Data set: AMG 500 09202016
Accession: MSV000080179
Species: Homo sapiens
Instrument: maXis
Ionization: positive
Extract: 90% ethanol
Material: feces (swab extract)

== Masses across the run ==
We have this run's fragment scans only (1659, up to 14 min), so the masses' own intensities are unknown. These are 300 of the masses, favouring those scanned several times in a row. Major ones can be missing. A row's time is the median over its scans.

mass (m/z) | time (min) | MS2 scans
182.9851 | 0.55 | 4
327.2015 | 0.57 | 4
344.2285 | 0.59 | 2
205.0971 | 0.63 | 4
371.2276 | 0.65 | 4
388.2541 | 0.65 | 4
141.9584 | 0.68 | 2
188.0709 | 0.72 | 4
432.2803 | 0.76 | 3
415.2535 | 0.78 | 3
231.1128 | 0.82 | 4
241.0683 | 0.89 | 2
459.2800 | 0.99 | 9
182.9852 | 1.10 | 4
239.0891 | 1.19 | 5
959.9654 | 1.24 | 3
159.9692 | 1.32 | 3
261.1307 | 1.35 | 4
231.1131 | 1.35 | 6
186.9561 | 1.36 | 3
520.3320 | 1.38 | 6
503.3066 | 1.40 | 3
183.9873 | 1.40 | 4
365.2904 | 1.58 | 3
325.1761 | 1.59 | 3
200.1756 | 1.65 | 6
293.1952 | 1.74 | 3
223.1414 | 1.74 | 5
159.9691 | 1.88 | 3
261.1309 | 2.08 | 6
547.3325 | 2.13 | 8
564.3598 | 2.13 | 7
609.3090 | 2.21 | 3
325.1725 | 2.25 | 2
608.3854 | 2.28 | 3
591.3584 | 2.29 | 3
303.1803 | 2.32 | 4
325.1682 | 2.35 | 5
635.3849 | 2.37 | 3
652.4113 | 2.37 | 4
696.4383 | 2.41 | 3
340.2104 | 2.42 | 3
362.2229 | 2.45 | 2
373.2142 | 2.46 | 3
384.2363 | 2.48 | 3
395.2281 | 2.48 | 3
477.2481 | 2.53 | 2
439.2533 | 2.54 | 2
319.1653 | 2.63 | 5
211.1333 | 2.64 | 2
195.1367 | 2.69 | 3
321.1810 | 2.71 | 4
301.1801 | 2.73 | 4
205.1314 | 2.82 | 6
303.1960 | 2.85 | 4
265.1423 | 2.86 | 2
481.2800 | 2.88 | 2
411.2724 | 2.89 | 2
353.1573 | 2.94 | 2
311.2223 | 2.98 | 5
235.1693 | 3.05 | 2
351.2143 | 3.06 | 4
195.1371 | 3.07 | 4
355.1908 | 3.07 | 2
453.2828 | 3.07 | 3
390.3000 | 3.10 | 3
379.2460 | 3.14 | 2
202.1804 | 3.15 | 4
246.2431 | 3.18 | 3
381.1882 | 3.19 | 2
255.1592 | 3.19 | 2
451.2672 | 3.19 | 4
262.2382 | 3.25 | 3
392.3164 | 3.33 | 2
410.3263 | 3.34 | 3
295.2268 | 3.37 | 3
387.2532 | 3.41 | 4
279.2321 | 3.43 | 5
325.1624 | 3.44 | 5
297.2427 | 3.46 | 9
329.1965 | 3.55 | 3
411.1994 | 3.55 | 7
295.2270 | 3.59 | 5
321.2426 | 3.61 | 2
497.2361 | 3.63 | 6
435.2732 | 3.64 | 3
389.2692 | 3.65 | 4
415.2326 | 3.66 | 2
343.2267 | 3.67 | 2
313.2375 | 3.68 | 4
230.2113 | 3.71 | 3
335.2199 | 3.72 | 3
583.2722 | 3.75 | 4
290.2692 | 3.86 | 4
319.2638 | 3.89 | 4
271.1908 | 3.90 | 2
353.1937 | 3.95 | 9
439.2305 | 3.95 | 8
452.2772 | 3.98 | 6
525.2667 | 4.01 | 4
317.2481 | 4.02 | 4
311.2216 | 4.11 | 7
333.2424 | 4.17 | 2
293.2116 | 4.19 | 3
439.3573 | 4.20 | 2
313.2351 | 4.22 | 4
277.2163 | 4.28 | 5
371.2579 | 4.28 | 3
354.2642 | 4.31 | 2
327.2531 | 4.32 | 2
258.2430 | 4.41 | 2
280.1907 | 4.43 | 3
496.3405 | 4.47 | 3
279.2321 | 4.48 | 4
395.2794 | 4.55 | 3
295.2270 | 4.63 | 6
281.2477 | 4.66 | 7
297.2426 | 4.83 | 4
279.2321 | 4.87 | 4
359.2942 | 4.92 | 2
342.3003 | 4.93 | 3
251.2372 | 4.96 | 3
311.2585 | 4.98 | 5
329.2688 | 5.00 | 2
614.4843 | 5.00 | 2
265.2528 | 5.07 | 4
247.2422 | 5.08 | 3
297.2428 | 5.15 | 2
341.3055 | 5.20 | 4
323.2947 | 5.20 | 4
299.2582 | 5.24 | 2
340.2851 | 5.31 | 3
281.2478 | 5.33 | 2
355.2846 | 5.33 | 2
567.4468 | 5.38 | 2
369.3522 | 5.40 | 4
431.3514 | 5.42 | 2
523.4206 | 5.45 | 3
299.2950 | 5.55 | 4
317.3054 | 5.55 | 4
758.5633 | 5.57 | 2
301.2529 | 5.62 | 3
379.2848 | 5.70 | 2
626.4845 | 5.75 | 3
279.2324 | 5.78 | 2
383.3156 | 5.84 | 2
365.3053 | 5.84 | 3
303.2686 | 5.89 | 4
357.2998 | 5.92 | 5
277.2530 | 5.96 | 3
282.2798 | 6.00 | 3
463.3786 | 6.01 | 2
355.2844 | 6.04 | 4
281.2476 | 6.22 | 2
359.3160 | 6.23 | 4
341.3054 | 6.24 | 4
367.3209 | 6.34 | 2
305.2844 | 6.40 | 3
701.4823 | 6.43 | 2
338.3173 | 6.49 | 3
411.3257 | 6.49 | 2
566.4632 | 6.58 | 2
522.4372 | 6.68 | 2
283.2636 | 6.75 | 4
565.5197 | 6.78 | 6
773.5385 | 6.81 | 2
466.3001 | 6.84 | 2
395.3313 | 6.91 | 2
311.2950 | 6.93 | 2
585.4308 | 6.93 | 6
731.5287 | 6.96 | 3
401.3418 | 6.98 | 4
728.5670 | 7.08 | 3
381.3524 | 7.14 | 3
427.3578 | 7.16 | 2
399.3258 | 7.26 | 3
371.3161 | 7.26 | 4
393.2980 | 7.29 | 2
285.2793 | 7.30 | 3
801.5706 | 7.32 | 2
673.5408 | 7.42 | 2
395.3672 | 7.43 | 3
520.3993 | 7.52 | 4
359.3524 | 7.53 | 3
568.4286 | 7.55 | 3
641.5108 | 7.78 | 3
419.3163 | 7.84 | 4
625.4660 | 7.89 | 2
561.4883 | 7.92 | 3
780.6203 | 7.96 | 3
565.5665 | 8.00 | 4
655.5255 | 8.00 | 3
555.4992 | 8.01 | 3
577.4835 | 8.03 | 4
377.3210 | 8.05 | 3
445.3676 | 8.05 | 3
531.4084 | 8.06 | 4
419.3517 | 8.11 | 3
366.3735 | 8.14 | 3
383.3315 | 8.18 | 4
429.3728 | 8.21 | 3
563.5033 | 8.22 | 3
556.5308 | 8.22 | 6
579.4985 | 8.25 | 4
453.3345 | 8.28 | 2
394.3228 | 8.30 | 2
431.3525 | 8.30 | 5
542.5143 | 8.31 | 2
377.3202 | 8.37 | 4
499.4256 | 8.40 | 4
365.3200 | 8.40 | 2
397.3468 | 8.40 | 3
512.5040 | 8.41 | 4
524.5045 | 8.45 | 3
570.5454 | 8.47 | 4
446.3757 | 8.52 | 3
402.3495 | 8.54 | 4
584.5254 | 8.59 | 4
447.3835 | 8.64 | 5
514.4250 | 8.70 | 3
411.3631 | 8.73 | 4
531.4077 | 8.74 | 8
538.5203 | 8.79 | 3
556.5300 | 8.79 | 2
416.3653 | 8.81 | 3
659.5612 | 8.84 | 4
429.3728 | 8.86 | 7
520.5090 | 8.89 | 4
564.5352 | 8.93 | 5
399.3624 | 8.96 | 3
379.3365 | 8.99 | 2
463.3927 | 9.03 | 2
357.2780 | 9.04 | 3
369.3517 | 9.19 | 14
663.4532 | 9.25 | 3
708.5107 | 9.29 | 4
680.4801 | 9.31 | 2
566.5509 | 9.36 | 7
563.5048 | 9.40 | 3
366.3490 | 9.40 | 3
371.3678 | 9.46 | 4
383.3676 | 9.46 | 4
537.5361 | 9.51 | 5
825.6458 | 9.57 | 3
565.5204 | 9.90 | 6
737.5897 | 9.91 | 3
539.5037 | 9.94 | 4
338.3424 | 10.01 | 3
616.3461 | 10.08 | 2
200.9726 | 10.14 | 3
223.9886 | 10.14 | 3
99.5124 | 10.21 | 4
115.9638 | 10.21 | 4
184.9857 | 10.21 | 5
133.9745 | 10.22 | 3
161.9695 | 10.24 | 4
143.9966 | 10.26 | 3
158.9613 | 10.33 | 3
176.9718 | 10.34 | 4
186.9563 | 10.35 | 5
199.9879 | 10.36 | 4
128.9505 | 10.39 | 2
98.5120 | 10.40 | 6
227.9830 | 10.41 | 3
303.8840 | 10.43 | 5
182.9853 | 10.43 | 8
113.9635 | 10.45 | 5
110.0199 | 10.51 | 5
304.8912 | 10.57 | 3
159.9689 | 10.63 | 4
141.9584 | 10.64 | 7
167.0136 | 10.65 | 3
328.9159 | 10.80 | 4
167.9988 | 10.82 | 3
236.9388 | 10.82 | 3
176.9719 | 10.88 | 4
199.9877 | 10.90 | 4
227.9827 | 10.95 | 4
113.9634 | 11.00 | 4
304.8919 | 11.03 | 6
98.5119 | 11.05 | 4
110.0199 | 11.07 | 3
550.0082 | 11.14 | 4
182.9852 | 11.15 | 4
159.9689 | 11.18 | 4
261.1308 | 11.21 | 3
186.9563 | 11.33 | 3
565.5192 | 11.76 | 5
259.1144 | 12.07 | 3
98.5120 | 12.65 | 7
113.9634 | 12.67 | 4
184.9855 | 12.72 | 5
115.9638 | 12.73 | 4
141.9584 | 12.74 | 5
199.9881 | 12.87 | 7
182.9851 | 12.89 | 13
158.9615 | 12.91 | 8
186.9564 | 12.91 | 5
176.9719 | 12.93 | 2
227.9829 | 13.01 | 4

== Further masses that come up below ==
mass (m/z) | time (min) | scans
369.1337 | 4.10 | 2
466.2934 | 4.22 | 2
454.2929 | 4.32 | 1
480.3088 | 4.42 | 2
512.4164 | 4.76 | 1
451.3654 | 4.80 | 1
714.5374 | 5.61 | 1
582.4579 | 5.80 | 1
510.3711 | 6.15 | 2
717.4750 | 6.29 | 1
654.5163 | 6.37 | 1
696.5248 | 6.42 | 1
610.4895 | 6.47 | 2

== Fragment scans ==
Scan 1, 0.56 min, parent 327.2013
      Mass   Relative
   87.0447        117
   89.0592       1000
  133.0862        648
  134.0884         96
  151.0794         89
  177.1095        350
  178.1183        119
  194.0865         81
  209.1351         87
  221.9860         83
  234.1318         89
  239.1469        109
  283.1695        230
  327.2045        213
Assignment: Best structure, with high confidence: heptaethylene glycol, OCCOCCOCCOCCOCCOCCOCCO (C14H30O8, [M+H]+). Estimated probability 1.00.
Structure candidates for C14H30O8 [M+H]+, most likely first:
- heptaethylene glycol, OCCOCCOCCOCCOCCOCCOCCO: 1.00
- something else: 0.00
Annotated peaks:
- 87.0447 C4H7O2+
- 89.0592 C4H9O2+
- 133.0862 C6H13O3+
- 327.2045 C14H31O8+ precursor

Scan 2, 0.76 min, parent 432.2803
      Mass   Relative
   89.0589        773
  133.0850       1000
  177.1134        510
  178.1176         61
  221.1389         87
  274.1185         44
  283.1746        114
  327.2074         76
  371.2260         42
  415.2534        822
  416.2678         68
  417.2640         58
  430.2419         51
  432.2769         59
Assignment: Likely Nonaethylene glycol, OCCOCCOCCOCCOCCOCCOCCOCCOCCO (C18H38O10, [M+NH4]+). Estimated probability 0.84.
Structure candidates for C18H38O10 [M+NH4]+, most likely first:
- Nonaethylene glycol, OCCOCCOCCOCCOCCOCCOCCOCCOCCO: 0.84
- something else: 0.16
Annotated peaks:
- 89.0589 C4H9O2+
- 133.0850 C6H13O3+
- 221.1389 C10H21O5+
- 283.1746 C12H27O7+
- 371.2260 C16H35O9+ (loss of C2H7NO)
- 415.2534 C18H39O10+ (loss of NH3)
- 432.2769 C18H42NO10+ precursor

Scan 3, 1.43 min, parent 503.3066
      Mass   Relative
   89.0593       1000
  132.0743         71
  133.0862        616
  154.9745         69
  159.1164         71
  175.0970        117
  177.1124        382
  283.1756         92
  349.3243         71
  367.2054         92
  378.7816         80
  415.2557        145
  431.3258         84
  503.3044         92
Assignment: Likely undecaethylene glycol, OCCOCCOCCOCCOCCOCCOCCOCCOCCOCCOCCO (C22H46O12, [M+H]+). Estimated probability 0.84.
Structure candidates for C22H46O12 [M+H]+, most likely first:
- undecaethylene glycol, OCCOCCOCCOCCOCCOCCOCCOCCOCCOCCOCCO: 0.84
- something else: 0.16
Annotated peaks:
- 89.0593 C4H9O2+
- 133.0862 C6H13O3+
- 159.1164 C12H15+
- 175.0970 C8H15O4+
- 177.1124 C8H17O4+
- 283.1756 C12H27O7+
- 503.3044 C22H47O12+ precursor

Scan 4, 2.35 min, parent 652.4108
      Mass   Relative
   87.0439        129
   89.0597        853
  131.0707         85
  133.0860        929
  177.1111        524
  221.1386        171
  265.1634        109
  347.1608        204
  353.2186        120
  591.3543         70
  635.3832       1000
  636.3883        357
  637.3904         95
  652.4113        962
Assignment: Likely HO-PEG14-OH, OCCOCCOCCOCCOCCOCCOCCOCCOCCOCCOCCOCCOCCOCCO (C28H58O15, [M+NH4]+). Estimated probability 0.83.
Structure candidates for C28H58O15 [M+NH4]+, most likely first:
- HO-PEG14-OH, OCCOCCOCCOCCOCCOCCOCCOCCOCCOCCOCCOCCOCCOCCO: 0.83
- something else: 0.17
Annotated peaks:
- 87.0439 C4H7O2+
- 89.0597 C4H9O2+
- 131.0707 C6H11O3+
- 133.0860 C6H13O3+
- 177.1111 C8H17O4+
- 221.1386 C10H21O5+
- 265.1634 C12H25O6+
- 353.2186 C19H31NO5+•
- 635.3832 C28H59O15+ (loss of NH3)
- 652.4113 C28H62NO15+ precursor

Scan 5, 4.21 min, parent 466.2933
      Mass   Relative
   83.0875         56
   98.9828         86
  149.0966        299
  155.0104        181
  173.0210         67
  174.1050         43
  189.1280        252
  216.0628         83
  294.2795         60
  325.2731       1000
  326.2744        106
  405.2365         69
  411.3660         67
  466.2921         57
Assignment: [M+H]+ of LPE 17:1, C22H44NO7P (rule-based lipid annotation).
Annotated peaks:
- 149.0966 C10H13O+
- 155.0104 C3H8O5P+
- 173.0210 C3H10O6P+
- 189.1280 C13H17O+
- 216.0628 C5H15NO6P+
- 294.2795 C19H36NO+
- 325.2731 C20H37O3+

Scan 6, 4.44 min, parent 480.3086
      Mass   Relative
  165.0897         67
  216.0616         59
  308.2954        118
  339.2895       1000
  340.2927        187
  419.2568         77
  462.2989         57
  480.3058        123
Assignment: [M+H]+ of LPE 18:1, C23H46NO7P (rule-based lipid annotation).
Annotated peaks:
- 308.2954 C20H38NO+
- 339.2895 C21H39O3+
- 462.2989 C23H45NO6P+ (loss of H2O)
- 480.3058 C23H47NO7P+ precursor

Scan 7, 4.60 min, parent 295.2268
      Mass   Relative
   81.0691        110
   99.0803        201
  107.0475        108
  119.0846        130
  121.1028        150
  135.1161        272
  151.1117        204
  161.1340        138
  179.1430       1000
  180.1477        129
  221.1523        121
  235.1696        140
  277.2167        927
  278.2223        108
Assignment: Tentative: FA 18:3;O (C18H30O3, [M+H]+).
Annotated peaks:
- 81.0691 C6H9+
- 99.0803 C6H11O+
- 119.0846 C9H11+
- 135.1161 C10H15+
- 151.1117 C10H15O+
- 179.1430 C12H19O+
- 235.1696 C15H23O2+ (loss of C3H8O)
- 277.2167 C18H29O2+ (loss of H2O)

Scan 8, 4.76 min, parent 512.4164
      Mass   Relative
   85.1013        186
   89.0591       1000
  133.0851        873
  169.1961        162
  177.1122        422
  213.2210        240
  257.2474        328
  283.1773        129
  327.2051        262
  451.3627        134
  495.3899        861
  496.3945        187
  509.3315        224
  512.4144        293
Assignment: [M+NH4]+ of C26H54O8; a weak lead is Dodecylheptaglycol, CCCCCCCCCCCCOCCOCCOCCOCCOCCOCCOCCO or something close to it. Estimated probability 0.55.
Annotated peaks:
- 85.1013 C6H13+
- 89.0591 C4H9O2+
- 133.0851 C6H13O3+
- 177.1122 C8H17O4+
- 213.2210 C14H29O+
- 257.2474 C16H33O2+
- 451.3627 C24H51O7+ (loss of C2H7NO)
- 495.3899 C26H55O8+ (loss of NH3)
- 512.4144 C26H58NO8+ precursor

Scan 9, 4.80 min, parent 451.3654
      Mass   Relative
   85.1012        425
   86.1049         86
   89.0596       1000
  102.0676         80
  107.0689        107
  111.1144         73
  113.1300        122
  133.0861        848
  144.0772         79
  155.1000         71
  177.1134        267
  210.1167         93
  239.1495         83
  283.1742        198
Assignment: [M+H]+ of C24H50O7; a weak lead is Hexaethylene glycol monododecyl ether, CCCCCCCCCCCCOCCOCCOCCOCCOCCOCCO or something close to it. Estimated probability 0.53.
Annotated peaks:
- 85.1012 C6H13+
- 239.1495 C10H23O6+
- 283.1742 C12H27O7+

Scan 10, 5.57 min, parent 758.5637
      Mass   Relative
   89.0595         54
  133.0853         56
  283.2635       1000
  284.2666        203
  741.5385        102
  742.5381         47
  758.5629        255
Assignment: [M+NH4]+ of C38H76O13; a weak lead is CCCCCCCCCCCCCCCC(=O)OCCOCCOCCOCCOCCOCCOCCOCCOCCOCCOCCO or something close to it. Estimated probability 0.59.
Annotated peaks:
- 89.0595 C4H9O2+
- 133.0853 C6H13O3+
- 283.2635 C18H35O2+
- 758.5629 C38H80NO13+ precursor

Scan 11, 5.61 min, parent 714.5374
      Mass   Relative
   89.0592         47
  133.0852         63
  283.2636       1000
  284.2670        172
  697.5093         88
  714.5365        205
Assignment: [M+NH4]+ of C36H72O12; probably CCCCCCCCCCCCCCCC(=O)OCCOCCOCCOCCOCCOCCOCCOCCOCCOCCO or a near isomer. Estimated probability 0.73.
Annotated peaks:
- 89.0592 C4H9O2+
- 133.0852 C6H13O3+
- 283.2636 C18H35O2+
- 697.5093 C36H73O12+ (loss of NH3)
- 714.5365 C36H76NO12+ precursor

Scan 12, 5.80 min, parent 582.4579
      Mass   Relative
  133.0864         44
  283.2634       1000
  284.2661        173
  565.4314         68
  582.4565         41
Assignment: [M+NH4]+ of C30H60O9; probably CCCCCCCCCCCCCCCC(=O)OCCOCCOCCOCCOCCOCCOCCO or a near isomer. Estimated probability 0.75. Likely class: Fatty Acyls.
Annotated peaks:
- 133.0864 C6H13O3+
- 283.2634 C18H35O2+
- 565.4314 C30H61O9+ (loss of NH3)
- 582.4565 C30H64NO9+ precursor

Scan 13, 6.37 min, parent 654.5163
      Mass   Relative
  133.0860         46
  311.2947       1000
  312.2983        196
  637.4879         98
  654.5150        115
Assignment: [M+NH4]+ of C34H68O10; probably CCCCCCCCCCCCCCCCCC(=O)OCCOCCOCCOCCOCCOCCOCCOCCO or a near isomer. Estimated probability 0.73.
Annotated peaks:
- 311.2947 C20H39O2+
- 637.4879 C34H69O10+ (loss of NH3)
- 654.5150 C34H72NO10+ precursor

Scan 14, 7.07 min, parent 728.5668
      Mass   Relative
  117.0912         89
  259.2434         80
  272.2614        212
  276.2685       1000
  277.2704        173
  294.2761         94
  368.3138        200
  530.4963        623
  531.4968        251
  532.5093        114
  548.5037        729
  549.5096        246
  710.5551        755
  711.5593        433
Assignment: [M+H]+ of HexCer 35:2;O3, C41H77NO9. Estimated probability 0.93.
Annotated peaks:
- 117.0912 C6H13O2+
- 276.2685 C19H34N+
- 532.5093 C35H66NO2+
- 548.5037 C35H66NO3+
- 710.5551 C41H76NO8+ (loss of H2O)

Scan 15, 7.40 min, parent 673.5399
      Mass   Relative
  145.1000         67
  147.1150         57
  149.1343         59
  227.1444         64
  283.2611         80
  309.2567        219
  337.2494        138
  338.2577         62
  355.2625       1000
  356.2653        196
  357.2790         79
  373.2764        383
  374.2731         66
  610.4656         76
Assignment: [M+H]+ of C42H72O6; probably CCCCCCCCC=CCCCCCCCC(=O)OC1CCC2(C)C(C1)CC(O)C1C2CC(O)C2(C)C(C(C)CCC(=O)O)CCC12 or a near isomer. Estimated probability 0.72. Likely class: Steroids and steroid derivatives. This scan alone may not settle the call.
Annotated peaks:
- 145.1000 C11H13+
- 309.2567 C23H33+
- 355.2625 C24H35O2+
- 357.2790 C24H37O2+

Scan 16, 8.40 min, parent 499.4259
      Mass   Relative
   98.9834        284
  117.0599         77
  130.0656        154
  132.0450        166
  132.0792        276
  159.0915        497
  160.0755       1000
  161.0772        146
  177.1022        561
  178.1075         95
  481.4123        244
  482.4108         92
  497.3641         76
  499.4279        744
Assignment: [M+H]+ of C32H54N2O2; probably N-behenoyl-5-hydroxytryptamide, CCCCCCCCCCCCCCCCCCCCCC(=O)NCCc1c[nH]c2ccc(O)cc12 or a near isomer. Estimated probability 0.72. Likely class: Indoles and derivatives.
Annotated peaks:
- 130.0656 C9H8N+
- 132.0450 C8H6NO+
- 159.0915 C10H11N2+
- 160.0755 C10H10NO+
- 177.1022 C10H13N2O+
- 499.4279 C32H55N2O2+ precursor

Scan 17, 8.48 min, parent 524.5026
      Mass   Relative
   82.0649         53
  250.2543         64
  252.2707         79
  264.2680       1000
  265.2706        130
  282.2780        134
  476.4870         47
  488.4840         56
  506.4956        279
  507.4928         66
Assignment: [M+H]+ of Cer 18:1;O2/15:0, C33H65NO3 (rule-based lipid annotation).
Annotated peaks:
- 82.0649 C5H8N+
- 264.2680 C18H34N+
- 282.2780 C18H36NO+

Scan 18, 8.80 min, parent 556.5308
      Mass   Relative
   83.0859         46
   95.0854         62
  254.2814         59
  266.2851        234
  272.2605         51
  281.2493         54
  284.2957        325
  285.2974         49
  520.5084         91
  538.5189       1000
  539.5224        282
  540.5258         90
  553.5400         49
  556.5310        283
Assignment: Probably Cer 34:0;O3, C34H69NO4, as [M+H]+. Estimated probability 0.84.
Annotated peaks:
- 83.0859 C6H11+
- 95.0854 C7H11+
- 520.5084 C34H66NO2+ (loss of 2 H2O)
- 538.5189 C34H68NO3+ (loss of H2O)
- 556.5310 C34H70NO4+ precursor

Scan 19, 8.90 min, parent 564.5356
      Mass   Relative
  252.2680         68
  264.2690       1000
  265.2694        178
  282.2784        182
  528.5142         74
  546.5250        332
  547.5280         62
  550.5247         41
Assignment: [M+H]+ of Cer 18:1;O2/18:1, C36H69NO3 (rule-based lipid annotation). Double-bond positions are not determined.
Annotated peaks:
- 252.2680 C17H34N+
- 264.2690 C18H34N+
- 282.2784 C18H36NO+
- 528.5142 C36H66NO+ (loss of 2 H2O)
- 546.5250 C36H68NO2+ (loss of H2O)

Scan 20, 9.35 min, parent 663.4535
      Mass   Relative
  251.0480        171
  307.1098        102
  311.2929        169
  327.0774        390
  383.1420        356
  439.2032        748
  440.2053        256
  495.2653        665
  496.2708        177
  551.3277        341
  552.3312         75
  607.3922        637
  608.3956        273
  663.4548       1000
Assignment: [M+H]+, C42H63O4P, CC(C)(C)c1ccc(OP(=O)(Oc2ccc(C(C)(C)C)cc2C(C)(C)C)Oc2ccc(C(C)(C)C)cc2C(C)(C)C)c(C(C)(C)C)c1, Tris(2,4-di-tert-butylphenyl)phosphate [level 2].
Annotated peaks:
- 327.0774 C18H16O4P+
- 439.2032 C26H32O4P+
- 495.2653 C30H40O4P+
- 551.3277 C34H48O4P+
- 607.3922 C38H56O4P+ (loss of C4H8)
- 663.4548 C42H64O4P+ precursor

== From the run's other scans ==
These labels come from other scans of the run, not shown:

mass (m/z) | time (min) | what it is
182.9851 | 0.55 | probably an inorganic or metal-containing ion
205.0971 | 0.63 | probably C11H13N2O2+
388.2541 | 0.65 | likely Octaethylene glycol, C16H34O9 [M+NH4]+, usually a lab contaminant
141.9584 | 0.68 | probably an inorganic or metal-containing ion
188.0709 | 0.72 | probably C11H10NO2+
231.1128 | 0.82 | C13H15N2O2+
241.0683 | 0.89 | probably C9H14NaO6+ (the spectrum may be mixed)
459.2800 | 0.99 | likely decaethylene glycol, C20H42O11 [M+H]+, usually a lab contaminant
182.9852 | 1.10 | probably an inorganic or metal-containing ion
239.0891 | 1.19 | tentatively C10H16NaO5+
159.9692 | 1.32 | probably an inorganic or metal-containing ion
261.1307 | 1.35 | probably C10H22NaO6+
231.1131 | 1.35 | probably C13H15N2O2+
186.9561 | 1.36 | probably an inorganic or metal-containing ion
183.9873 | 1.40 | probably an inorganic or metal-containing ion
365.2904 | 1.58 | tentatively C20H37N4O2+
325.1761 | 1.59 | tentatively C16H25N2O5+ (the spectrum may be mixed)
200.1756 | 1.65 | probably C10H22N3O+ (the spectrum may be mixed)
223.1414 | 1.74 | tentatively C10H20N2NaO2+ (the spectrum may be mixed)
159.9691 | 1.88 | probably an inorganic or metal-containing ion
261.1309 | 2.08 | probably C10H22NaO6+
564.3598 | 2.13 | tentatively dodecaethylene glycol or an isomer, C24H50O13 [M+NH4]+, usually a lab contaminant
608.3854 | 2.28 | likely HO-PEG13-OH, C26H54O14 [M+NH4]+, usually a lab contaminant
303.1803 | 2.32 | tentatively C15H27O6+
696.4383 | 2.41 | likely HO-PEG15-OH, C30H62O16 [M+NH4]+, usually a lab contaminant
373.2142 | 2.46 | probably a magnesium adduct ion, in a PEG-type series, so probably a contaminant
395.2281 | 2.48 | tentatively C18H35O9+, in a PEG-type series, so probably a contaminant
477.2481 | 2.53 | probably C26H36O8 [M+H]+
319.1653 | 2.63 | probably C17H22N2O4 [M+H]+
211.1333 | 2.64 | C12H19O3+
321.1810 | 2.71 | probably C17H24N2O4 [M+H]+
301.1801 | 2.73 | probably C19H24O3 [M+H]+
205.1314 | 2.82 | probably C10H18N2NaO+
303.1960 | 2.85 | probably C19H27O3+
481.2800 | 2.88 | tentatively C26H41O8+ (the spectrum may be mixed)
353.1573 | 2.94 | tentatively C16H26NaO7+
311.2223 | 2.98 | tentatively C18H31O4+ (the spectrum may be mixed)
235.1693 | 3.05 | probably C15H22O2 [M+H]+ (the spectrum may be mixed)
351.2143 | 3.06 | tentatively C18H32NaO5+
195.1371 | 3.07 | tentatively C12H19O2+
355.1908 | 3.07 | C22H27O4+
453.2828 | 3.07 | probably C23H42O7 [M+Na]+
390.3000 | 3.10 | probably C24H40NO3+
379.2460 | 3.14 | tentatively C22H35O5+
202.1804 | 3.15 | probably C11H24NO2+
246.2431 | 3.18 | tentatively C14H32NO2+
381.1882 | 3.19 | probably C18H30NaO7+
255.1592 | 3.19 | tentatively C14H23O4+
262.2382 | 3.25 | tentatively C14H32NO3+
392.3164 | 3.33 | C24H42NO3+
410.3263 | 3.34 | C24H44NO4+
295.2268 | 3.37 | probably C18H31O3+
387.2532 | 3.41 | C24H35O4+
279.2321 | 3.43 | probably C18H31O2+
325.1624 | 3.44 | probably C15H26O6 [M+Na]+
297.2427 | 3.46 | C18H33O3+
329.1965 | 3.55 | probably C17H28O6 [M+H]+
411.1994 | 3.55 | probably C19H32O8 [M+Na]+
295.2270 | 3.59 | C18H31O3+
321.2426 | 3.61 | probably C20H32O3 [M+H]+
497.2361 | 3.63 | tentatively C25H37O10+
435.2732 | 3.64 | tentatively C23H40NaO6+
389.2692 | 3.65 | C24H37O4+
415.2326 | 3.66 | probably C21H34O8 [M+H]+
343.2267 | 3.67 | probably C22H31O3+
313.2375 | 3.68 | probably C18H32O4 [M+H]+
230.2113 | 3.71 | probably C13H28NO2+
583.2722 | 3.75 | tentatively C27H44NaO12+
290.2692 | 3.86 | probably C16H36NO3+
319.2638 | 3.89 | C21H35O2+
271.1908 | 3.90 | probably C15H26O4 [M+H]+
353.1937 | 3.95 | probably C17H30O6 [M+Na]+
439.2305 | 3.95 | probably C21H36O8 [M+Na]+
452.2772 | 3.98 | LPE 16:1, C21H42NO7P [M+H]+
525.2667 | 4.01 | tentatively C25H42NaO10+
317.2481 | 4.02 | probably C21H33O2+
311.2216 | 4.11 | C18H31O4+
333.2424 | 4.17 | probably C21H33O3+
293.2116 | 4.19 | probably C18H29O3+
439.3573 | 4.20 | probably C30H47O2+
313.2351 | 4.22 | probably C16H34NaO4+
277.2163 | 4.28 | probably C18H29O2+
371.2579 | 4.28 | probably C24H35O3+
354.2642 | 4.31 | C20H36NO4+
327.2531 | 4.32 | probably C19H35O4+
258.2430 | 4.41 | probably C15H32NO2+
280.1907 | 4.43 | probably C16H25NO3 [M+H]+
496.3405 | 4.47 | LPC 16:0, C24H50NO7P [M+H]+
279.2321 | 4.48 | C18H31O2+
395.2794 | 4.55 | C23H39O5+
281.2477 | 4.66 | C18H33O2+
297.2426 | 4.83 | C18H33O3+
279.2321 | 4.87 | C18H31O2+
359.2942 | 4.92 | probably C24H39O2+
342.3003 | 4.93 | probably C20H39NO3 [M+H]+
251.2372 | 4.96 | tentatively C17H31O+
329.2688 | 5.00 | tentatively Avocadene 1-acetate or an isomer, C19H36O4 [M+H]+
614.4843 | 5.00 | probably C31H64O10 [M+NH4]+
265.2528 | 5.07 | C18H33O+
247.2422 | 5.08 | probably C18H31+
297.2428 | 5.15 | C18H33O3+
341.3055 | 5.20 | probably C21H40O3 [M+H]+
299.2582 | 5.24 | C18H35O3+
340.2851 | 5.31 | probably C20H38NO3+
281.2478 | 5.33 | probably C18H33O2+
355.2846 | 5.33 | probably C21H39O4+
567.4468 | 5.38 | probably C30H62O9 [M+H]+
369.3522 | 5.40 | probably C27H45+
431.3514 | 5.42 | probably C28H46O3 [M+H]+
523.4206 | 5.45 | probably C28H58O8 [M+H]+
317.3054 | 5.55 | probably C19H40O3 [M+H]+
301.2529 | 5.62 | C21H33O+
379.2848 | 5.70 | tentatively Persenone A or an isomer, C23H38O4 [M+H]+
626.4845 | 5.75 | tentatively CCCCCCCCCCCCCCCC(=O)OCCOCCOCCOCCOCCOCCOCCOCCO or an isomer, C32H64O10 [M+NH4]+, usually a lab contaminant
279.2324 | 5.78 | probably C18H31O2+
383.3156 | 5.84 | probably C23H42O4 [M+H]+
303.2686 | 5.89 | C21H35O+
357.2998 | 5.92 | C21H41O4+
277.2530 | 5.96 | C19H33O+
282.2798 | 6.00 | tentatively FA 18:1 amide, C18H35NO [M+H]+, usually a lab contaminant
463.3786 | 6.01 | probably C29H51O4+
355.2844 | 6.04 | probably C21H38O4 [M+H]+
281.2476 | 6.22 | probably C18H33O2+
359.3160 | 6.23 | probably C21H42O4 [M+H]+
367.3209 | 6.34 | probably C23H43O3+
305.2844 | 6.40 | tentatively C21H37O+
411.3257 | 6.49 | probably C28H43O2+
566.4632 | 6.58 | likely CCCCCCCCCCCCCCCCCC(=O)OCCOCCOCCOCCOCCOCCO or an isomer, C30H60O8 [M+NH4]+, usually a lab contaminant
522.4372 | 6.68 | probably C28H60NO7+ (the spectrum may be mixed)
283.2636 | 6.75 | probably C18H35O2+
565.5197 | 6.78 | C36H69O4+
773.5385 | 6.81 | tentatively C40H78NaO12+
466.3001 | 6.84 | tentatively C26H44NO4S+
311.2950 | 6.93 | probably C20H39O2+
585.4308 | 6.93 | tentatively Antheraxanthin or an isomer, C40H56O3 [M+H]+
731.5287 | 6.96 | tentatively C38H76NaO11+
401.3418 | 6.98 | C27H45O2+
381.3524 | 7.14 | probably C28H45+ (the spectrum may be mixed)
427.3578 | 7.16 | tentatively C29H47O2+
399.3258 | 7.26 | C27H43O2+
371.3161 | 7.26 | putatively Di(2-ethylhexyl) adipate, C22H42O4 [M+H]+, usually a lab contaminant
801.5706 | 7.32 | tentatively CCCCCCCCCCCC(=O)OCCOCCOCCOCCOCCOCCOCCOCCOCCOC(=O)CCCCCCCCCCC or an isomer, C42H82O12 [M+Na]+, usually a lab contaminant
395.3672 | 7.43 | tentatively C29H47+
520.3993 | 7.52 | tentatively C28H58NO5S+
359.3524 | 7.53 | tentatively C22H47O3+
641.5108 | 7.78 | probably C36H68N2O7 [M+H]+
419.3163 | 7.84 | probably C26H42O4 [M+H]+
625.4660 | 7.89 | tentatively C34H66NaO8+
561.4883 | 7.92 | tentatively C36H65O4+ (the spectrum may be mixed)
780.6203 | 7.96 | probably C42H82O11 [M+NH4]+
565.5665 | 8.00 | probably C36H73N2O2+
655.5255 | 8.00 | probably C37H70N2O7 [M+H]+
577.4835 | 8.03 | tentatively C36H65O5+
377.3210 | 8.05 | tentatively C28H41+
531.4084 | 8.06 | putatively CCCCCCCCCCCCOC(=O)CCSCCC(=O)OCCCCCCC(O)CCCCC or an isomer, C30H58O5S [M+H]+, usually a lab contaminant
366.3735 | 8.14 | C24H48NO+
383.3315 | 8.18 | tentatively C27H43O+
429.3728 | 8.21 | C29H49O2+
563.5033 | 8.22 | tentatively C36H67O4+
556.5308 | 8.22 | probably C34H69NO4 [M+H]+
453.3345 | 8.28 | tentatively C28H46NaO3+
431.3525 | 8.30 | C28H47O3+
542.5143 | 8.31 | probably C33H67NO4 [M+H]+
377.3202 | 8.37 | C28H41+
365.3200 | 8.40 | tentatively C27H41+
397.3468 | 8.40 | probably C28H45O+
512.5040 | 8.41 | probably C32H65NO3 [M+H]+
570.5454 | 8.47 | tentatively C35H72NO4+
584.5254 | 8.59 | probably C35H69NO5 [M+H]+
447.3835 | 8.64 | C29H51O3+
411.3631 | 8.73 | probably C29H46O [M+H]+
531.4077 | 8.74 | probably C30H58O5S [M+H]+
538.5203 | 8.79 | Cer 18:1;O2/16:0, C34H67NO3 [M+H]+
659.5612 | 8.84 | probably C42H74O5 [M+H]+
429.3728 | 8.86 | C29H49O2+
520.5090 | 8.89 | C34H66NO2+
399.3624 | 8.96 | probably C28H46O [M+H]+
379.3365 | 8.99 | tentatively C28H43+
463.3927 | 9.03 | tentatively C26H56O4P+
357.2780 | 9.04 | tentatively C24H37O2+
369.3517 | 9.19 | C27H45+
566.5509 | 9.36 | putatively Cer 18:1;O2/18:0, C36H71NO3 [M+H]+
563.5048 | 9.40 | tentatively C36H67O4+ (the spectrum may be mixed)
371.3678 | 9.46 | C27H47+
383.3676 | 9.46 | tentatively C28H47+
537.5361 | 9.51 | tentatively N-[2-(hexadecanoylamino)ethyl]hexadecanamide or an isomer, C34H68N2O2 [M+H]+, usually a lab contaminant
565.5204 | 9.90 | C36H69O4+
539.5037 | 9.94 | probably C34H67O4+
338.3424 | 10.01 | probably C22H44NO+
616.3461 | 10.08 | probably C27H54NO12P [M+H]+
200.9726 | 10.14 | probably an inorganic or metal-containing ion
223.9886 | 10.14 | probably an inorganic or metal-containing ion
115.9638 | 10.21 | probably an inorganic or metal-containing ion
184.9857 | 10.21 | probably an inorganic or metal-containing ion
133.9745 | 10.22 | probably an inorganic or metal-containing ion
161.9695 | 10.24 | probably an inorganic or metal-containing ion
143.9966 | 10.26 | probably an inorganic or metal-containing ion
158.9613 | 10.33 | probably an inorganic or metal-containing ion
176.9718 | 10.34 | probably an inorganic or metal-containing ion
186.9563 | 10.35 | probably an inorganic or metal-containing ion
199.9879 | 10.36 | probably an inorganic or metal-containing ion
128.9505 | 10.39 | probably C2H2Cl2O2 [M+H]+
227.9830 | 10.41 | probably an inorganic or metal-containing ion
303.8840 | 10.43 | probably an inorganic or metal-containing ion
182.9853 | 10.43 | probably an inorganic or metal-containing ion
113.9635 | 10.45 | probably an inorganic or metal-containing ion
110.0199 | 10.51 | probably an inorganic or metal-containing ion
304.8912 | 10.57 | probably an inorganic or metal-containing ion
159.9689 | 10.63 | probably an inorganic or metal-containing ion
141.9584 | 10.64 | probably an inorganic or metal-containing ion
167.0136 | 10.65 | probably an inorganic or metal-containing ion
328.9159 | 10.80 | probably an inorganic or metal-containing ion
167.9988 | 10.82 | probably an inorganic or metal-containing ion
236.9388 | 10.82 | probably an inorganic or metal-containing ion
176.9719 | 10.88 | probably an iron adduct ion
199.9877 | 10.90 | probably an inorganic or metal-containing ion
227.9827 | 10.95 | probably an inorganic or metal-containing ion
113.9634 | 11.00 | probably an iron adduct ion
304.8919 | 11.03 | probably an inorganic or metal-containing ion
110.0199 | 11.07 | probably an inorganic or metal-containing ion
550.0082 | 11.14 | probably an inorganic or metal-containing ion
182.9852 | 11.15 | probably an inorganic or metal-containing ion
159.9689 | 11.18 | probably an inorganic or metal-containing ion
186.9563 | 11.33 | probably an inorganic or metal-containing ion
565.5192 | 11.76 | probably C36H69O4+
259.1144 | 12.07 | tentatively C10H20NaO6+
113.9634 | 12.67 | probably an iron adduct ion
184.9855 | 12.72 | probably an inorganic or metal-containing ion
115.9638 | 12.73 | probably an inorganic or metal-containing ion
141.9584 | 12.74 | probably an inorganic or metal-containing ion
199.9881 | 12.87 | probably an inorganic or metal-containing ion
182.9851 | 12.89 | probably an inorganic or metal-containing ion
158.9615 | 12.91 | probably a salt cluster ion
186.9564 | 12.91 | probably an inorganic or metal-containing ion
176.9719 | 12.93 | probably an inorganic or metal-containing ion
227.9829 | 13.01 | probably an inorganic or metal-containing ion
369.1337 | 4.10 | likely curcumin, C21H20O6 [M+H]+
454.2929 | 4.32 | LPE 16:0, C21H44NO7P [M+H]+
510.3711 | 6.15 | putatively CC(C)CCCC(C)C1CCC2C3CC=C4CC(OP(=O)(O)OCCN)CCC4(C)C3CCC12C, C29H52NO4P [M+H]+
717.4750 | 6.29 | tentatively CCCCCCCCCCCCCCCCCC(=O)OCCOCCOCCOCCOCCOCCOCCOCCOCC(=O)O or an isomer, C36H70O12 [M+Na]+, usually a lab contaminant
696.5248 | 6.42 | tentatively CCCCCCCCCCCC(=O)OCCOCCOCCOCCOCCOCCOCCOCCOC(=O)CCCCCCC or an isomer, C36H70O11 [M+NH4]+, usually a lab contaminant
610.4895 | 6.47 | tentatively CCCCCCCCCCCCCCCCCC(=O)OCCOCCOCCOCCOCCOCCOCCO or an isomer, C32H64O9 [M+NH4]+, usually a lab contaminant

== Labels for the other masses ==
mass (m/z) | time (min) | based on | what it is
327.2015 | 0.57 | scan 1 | heptaethylene glycol, C14H30O8 [M+H]+, usually a lab contaminant
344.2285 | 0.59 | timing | probably [M+NH4]+ of the molecule that gives 327.2015 (heptaethylene glycol), usually a lab contaminant
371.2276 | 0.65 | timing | probably [M+H]+ of the molecule that gives 388.2541 (likely Octaethylene glycol), usually a lab contaminant
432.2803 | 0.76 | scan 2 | likely Nonaethylene glycol, C18H38O10 [M+NH4]+, usually a lab contaminant
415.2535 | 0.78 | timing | probably [M+H]+ of the molecule that gives 432.2803 (likely Nonaethylene glycol), usually a lab contaminant
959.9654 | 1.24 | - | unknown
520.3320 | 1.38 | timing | probably [M+NH4]+ of the molecule that gives 503.3066 (likely undecaethylene glycol), usually a lab contaminant
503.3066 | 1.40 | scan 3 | likely undecaethylene glycol, C22H46O12 [M+H]+, usually a lab contaminant
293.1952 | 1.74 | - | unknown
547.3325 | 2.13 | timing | probably [M+H]+ of the molecule that gives 564.3598 (tentatively dodecaethylene glycol or an isomer), usually a lab contaminant
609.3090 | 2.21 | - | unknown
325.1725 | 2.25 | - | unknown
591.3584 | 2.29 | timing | probably [M+H]+ of the molecule that gives 608.3854 (likely HO-PEG13-OH), usually a lab contaminant
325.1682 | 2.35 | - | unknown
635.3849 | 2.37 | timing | probably [M+H]+ of the molecule that gives 652.4113 (likely HO-PEG14-OH), usually a lab contaminant
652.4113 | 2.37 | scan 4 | likely HO-PEG14-OH, C28H58O15 [M+NH4]+, usually a lab contaminant
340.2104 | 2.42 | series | likely a PEG-type polymer or detergent, one of a series 44.026 Da apart in neutral mass
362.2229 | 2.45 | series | likely a PEG-type polymer or detergent, one of a series 44.026 Da apart in neutral mass
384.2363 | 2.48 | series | likely a PEG-type polymer or detergent, one of a series 44.026 Da apart in neutral mass
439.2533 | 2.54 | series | likely a PEG-type polymer or detergent, one of a series 44.026 Da apart in neutral mass
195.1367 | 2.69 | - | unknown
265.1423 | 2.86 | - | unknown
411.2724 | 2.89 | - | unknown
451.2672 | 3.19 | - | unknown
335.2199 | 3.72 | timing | probably [M+Na]+ of the molecule that gives 313.2375 (C18H32O4)
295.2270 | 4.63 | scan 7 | tentatively FA 18:3;O or an isomer, C18H30O3 [M+H]+
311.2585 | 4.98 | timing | probably [M+H-H2O]+ of the molecule that gives 329.2688 (tentatively Avocadene 1-acetate or an isomer)
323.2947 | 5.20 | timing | probably [M+H-H2O]+ of the molecule that gives 341.3055 (C21H40O3)
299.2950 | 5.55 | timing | probably [M+H-H2O]+ of the molecule that gives 317.3054 (C19H40O3)
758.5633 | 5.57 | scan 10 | tentatively CCCCCCCCCCCCCCCC(=O)OCCOCCOCCOCCOCCOCCOCCOCCOCCOCCOCCO or an isomer, C38H76O13 [M+NH4]+, usually a lab contaminant
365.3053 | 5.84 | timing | probably [M+H-H2O]+ of the molecule that gives 383.3156 (C23H42O4)
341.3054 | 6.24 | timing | probably [M+H-H2O]+ of the molecule that gives 359.3160 (C21H42O4)
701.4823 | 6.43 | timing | probably [M+Na]+ of the molecule that gives 696.5248 (C36H70O11), usually a lab contaminant
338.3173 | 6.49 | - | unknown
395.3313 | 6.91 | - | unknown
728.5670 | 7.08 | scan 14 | HexCer 35:2;O3, C41H77NO9 [M+H]+
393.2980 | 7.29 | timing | probably [M+Na]+ of the molecule that gives 371.3161 (putatively Di(2-ethylhexyl) adipate), usually a lab contaminant
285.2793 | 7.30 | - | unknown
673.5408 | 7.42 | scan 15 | likely CCCCCCCCC=CCCCCCCCC(=O)OC1CCC2(C)C(C1)CC(O)C1C2CC(O)C2(C)C(C(C)CCC(=O)O)CCC12 or an isomer, C42H72O6 [M+H]+
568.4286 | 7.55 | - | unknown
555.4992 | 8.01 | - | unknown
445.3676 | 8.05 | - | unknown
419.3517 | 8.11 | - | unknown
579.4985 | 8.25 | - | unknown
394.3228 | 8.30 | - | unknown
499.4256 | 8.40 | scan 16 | likely N-behenoyl-5-hydroxytryptamide or an isomer, C32H54N2O2 [M+H]+
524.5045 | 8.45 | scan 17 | Cer 18:1;O2/15:0, C33H65NO3 [M+H]+
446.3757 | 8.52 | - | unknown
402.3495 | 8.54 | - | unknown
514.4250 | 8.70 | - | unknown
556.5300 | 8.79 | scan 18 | likely Cer 34:0;O3, C34H69NO4 [M+H]+
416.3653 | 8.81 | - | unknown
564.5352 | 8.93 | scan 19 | Cer 18:1;O2/18:1, C36H69NO3 [M+H]+
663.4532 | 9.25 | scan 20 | putatively Tris(2,4-di-tert-butylphenyl)phosphate, C42H63O4P [M+H]+, usually a lab contaminant
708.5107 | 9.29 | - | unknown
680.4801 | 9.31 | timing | probably [M+NH4]+ of the molecule that gives 663.4532 (putatively Tris(2,4-di-tert-butylphenyl)phosphate), usually a lab contaminant
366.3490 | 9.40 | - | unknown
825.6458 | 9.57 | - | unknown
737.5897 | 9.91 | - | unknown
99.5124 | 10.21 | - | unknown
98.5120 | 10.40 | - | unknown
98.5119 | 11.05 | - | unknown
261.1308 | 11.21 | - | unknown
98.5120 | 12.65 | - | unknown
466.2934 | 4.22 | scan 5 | LPE 17:1, C22H44NO7P [M+H]+
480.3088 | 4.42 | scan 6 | LPE 18:1, C23H46NO7P [M+H]+
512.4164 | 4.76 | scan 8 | tentatively Dodecylheptaglycol or an isomer, C26H54O8 [M+NH4]+, usually a lab contaminant
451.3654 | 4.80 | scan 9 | tentatively Hexaethylene glycol monododecyl ether or an isomer, C24H50O7 [M+H]+, usually a lab contaminant
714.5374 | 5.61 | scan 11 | likely CCCCCCCCCCCCCCCC(=O)OCCOCCOCCOCCOCCOCCOCCOCCOCCOCCO or an isomer, C36H72O12 [M+NH4]+, usually a lab contaminant
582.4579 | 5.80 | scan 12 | likely CCCCCCCCCCCCCCCC(=O)OCCOCCOCCOCCOCCOCCOCCO or an isomer, C30H60O9 [M+NH4]+, usually a lab contaminant
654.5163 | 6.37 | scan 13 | likely CCCCCCCCCCCCCCCCCC(=O)OCCOCCOCCOCCOCCOCCOCCOCCO or an isomer, C34H68O10 [M+NH4]+, usually a lab contaminant

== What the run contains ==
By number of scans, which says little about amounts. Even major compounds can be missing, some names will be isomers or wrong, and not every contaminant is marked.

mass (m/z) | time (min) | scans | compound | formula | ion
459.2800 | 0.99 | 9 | likely decaethylene glycol, usually a lab contaminant | C20H42O11 | [M+H]+
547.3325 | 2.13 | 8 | tentatively dodecaethylene glycol or an isomer, usually a lab contaminant | C24H50O13 | probably [M+H]+
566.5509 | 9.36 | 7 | putatively Cer 18:1;O2/18:0 | C36H71NO3 | [M+H]+
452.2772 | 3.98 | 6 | LPE 16:1 | C21H42NO7P | [M+H]+
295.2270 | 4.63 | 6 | tentatively FA 18:3;O or an isomer | C18H30O3 | [M+H]+
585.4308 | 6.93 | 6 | tentatively Antheraxanthin or an isomer | C40H56O3 | [M+H]+
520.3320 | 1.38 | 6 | likely undecaethylene glycol, usually a lab contaminant | C22H46O12 | probably [M+NH4]+
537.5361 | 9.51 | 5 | tentatively N-[2-(hexadecanoylamino)ethyl]hexadecanamide or an isomer, usually a lab contaminant | C34H68N2O2 | [M+H]+
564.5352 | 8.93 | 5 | Cer 18:1;O2/18:1 | C36H69NO3 | [M+H]+
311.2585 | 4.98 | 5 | tentatively Avocadene 1-acetate or an isomer | C19H36O4 | probably [M+H-H2O]+
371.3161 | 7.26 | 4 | putatively Di(2-ethylhexyl) adipate, usually a lab contaminant | C22H42O4 | [M+H]+
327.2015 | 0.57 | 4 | heptaethylene glycol, usually a lab contaminant | C14H30O8 | [M+H]+
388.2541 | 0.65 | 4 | likely Octaethylene glycol, usually a lab contaminant | C16H34O9 | [M+NH4]+
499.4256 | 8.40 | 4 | likely N-behenoyl-5-hydroxytryptamide or an isomer | C32H54N2O2 | [M+H]+
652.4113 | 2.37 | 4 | likely HO-PEG14-OH, usually a lab contaminant | C28H58O15 | [M+NH4]+
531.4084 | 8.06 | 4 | putatively CCCCCCCCCCCCOC(=O)CCSCCC(=O)OCCCCCCC(O)CCCCC or an isomer, usually a lab contaminant | C30H58O5S | [M+H]+
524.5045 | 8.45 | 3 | Cer 18:1;O2/15:0 | C33H65NO3 | [M+H]+
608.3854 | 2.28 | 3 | likely HO-PEG13-OH, usually a lab contaminant | C26H54O14 | [M+NH4]+
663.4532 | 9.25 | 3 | putatively Tris(2,4-di-tert-butylphenyl)phosphate, usually a lab contaminant | C42H63O4P | [M+H]+
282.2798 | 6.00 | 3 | tentatively FA 18:1 amide, usually a lab contaminant | C18H35NO | [M+H]+
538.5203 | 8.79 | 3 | Cer 18:1;O2/16:0 | C34H67NO3 | [M+H]+
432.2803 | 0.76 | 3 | likely Nonaethylene glycol, usually a lab contaminant | C18H38O10 | [M+NH4]+
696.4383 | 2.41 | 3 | likely HO-PEG15-OH, usually a lab contaminant | C30H62O16 | [M+NH4]+
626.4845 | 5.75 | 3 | tentatively CCCCCCCCCCCCCCCC(=O)OCCOCCOCCOCCOCCOCCOCCOCCO or an isomer, usually a lab contaminant | C32H64O10 | [M+NH4]+
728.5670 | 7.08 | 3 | HexCer 35:2;O3 | C41H77NO9 | [M+H]+
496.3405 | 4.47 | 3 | LPC 16:0 | C24H50NO7P | [M+H]+
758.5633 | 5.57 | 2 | tentatively CCCCCCCCCCCCCCCC(=O)OCCOCCOCCOCCOCCOCCOCCOCCOCCOCCOCCO or an isomer, usually a lab contaminant | C38H76O13 | [M+NH4]+
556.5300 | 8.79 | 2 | likely Cer 34:0;O3 | C34H69NO4 | [M+H]+
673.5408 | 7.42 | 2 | likely CCCCCCCCC=CCCCCCCCC(=O)OC1CCC2(C)C(C1)CC(O)C1C2CC(O)C2(C)C(C(C)CCC(=O)O)CCC12 or an isomer | C42H72O6 | [M+H]+
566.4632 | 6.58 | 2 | likely CCCCCCCCCCCCCCCCCC(=O)OCCOCCOCCOCCOCCOCCO or an isomer, usually a lab contaminant | C30H60O8 | [M+NH4]+
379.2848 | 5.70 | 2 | tentatively Persenone A or an isomer | C23H38O4 | [M+H]+
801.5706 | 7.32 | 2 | tentatively CCCCCCCCCCCC(=O)OCCOCCOCCOCCOCCOCCOCCOCCOCCOC(=O)CCCCCCCCCCC or an isomer, usually a lab contaminant | C42H82O12 | [M+Na]+
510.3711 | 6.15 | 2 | putatively CC(C)CCCC(C)C1CCC2C3CC=C4CC(OP(=O)(O)OCCN)CCC4(C)C3CCC12C | C29H52NO4P | [M+H]+
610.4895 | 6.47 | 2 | tentatively CCCCCCCCCCCCCCCCCC(=O)OCCOCCOCCOCCOCCOCCOCCO or an isomer, usually a lab contaminant | C32H64O9 | [M+NH4]+
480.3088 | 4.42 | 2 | LPE 18:1 | C23H46NO7P | [M+H]+
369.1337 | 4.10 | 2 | likely curcumin | C21H20O6 | [M+H]+
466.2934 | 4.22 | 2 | LPE 17:1 | C22H44NO7P | [M+H]+
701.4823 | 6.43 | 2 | tentatively CCCCCCCCCCCC(=O)OCCOCCOCCOCCOCCOCCOCCOCCOC(=O)CCCCCCC or an isomer, usually a lab contaminant | C36H70O11 | probably [M+Na]+
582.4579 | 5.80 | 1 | likely CCCCCCCCCCCCCCCC(=O)OCCOCCOCCOCCOCCOCCOCCO or an isomer, usually a lab contaminant | C30H60O9 | [M+NH4]+
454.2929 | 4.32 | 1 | LPE 16:0 | C21H44NO7P | [M+H]+
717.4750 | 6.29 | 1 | tentatively CCCCCCCCCCCCCCCCCC(=O)OCCOCCOCCOCCOCCOCCOCCOCCOCC(=O)O or an isomer, usually a lab contaminant | C36H70O12 | [M+Na]+
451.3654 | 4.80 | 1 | tentatively Hexaethylene glycol monododecyl ether or an isomer, usually a lab contaminant | C24H50O7 | [M+H]+
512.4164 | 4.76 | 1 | tentatively Dodecylheptaglycol or an isomer, usually a lab contaminant | C26H54O8 | [M+NH4]+
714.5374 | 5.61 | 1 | likely CCCCCCCCCCCCCCCC(=O)OCCOCCOCCOCCOCCOCCOCCOCCOCCOCCO or an isomer, usually a lab contaminant | C36H72O12 | [M+NH4]+
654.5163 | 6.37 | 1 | likely CCCCCCCCCCCCCCCCCC(=O)OCCOCCOCCOCCOCCOCCOCCOCCO or an isomer, usually a lab contaminant | C34H68O10 | [M+NH4]+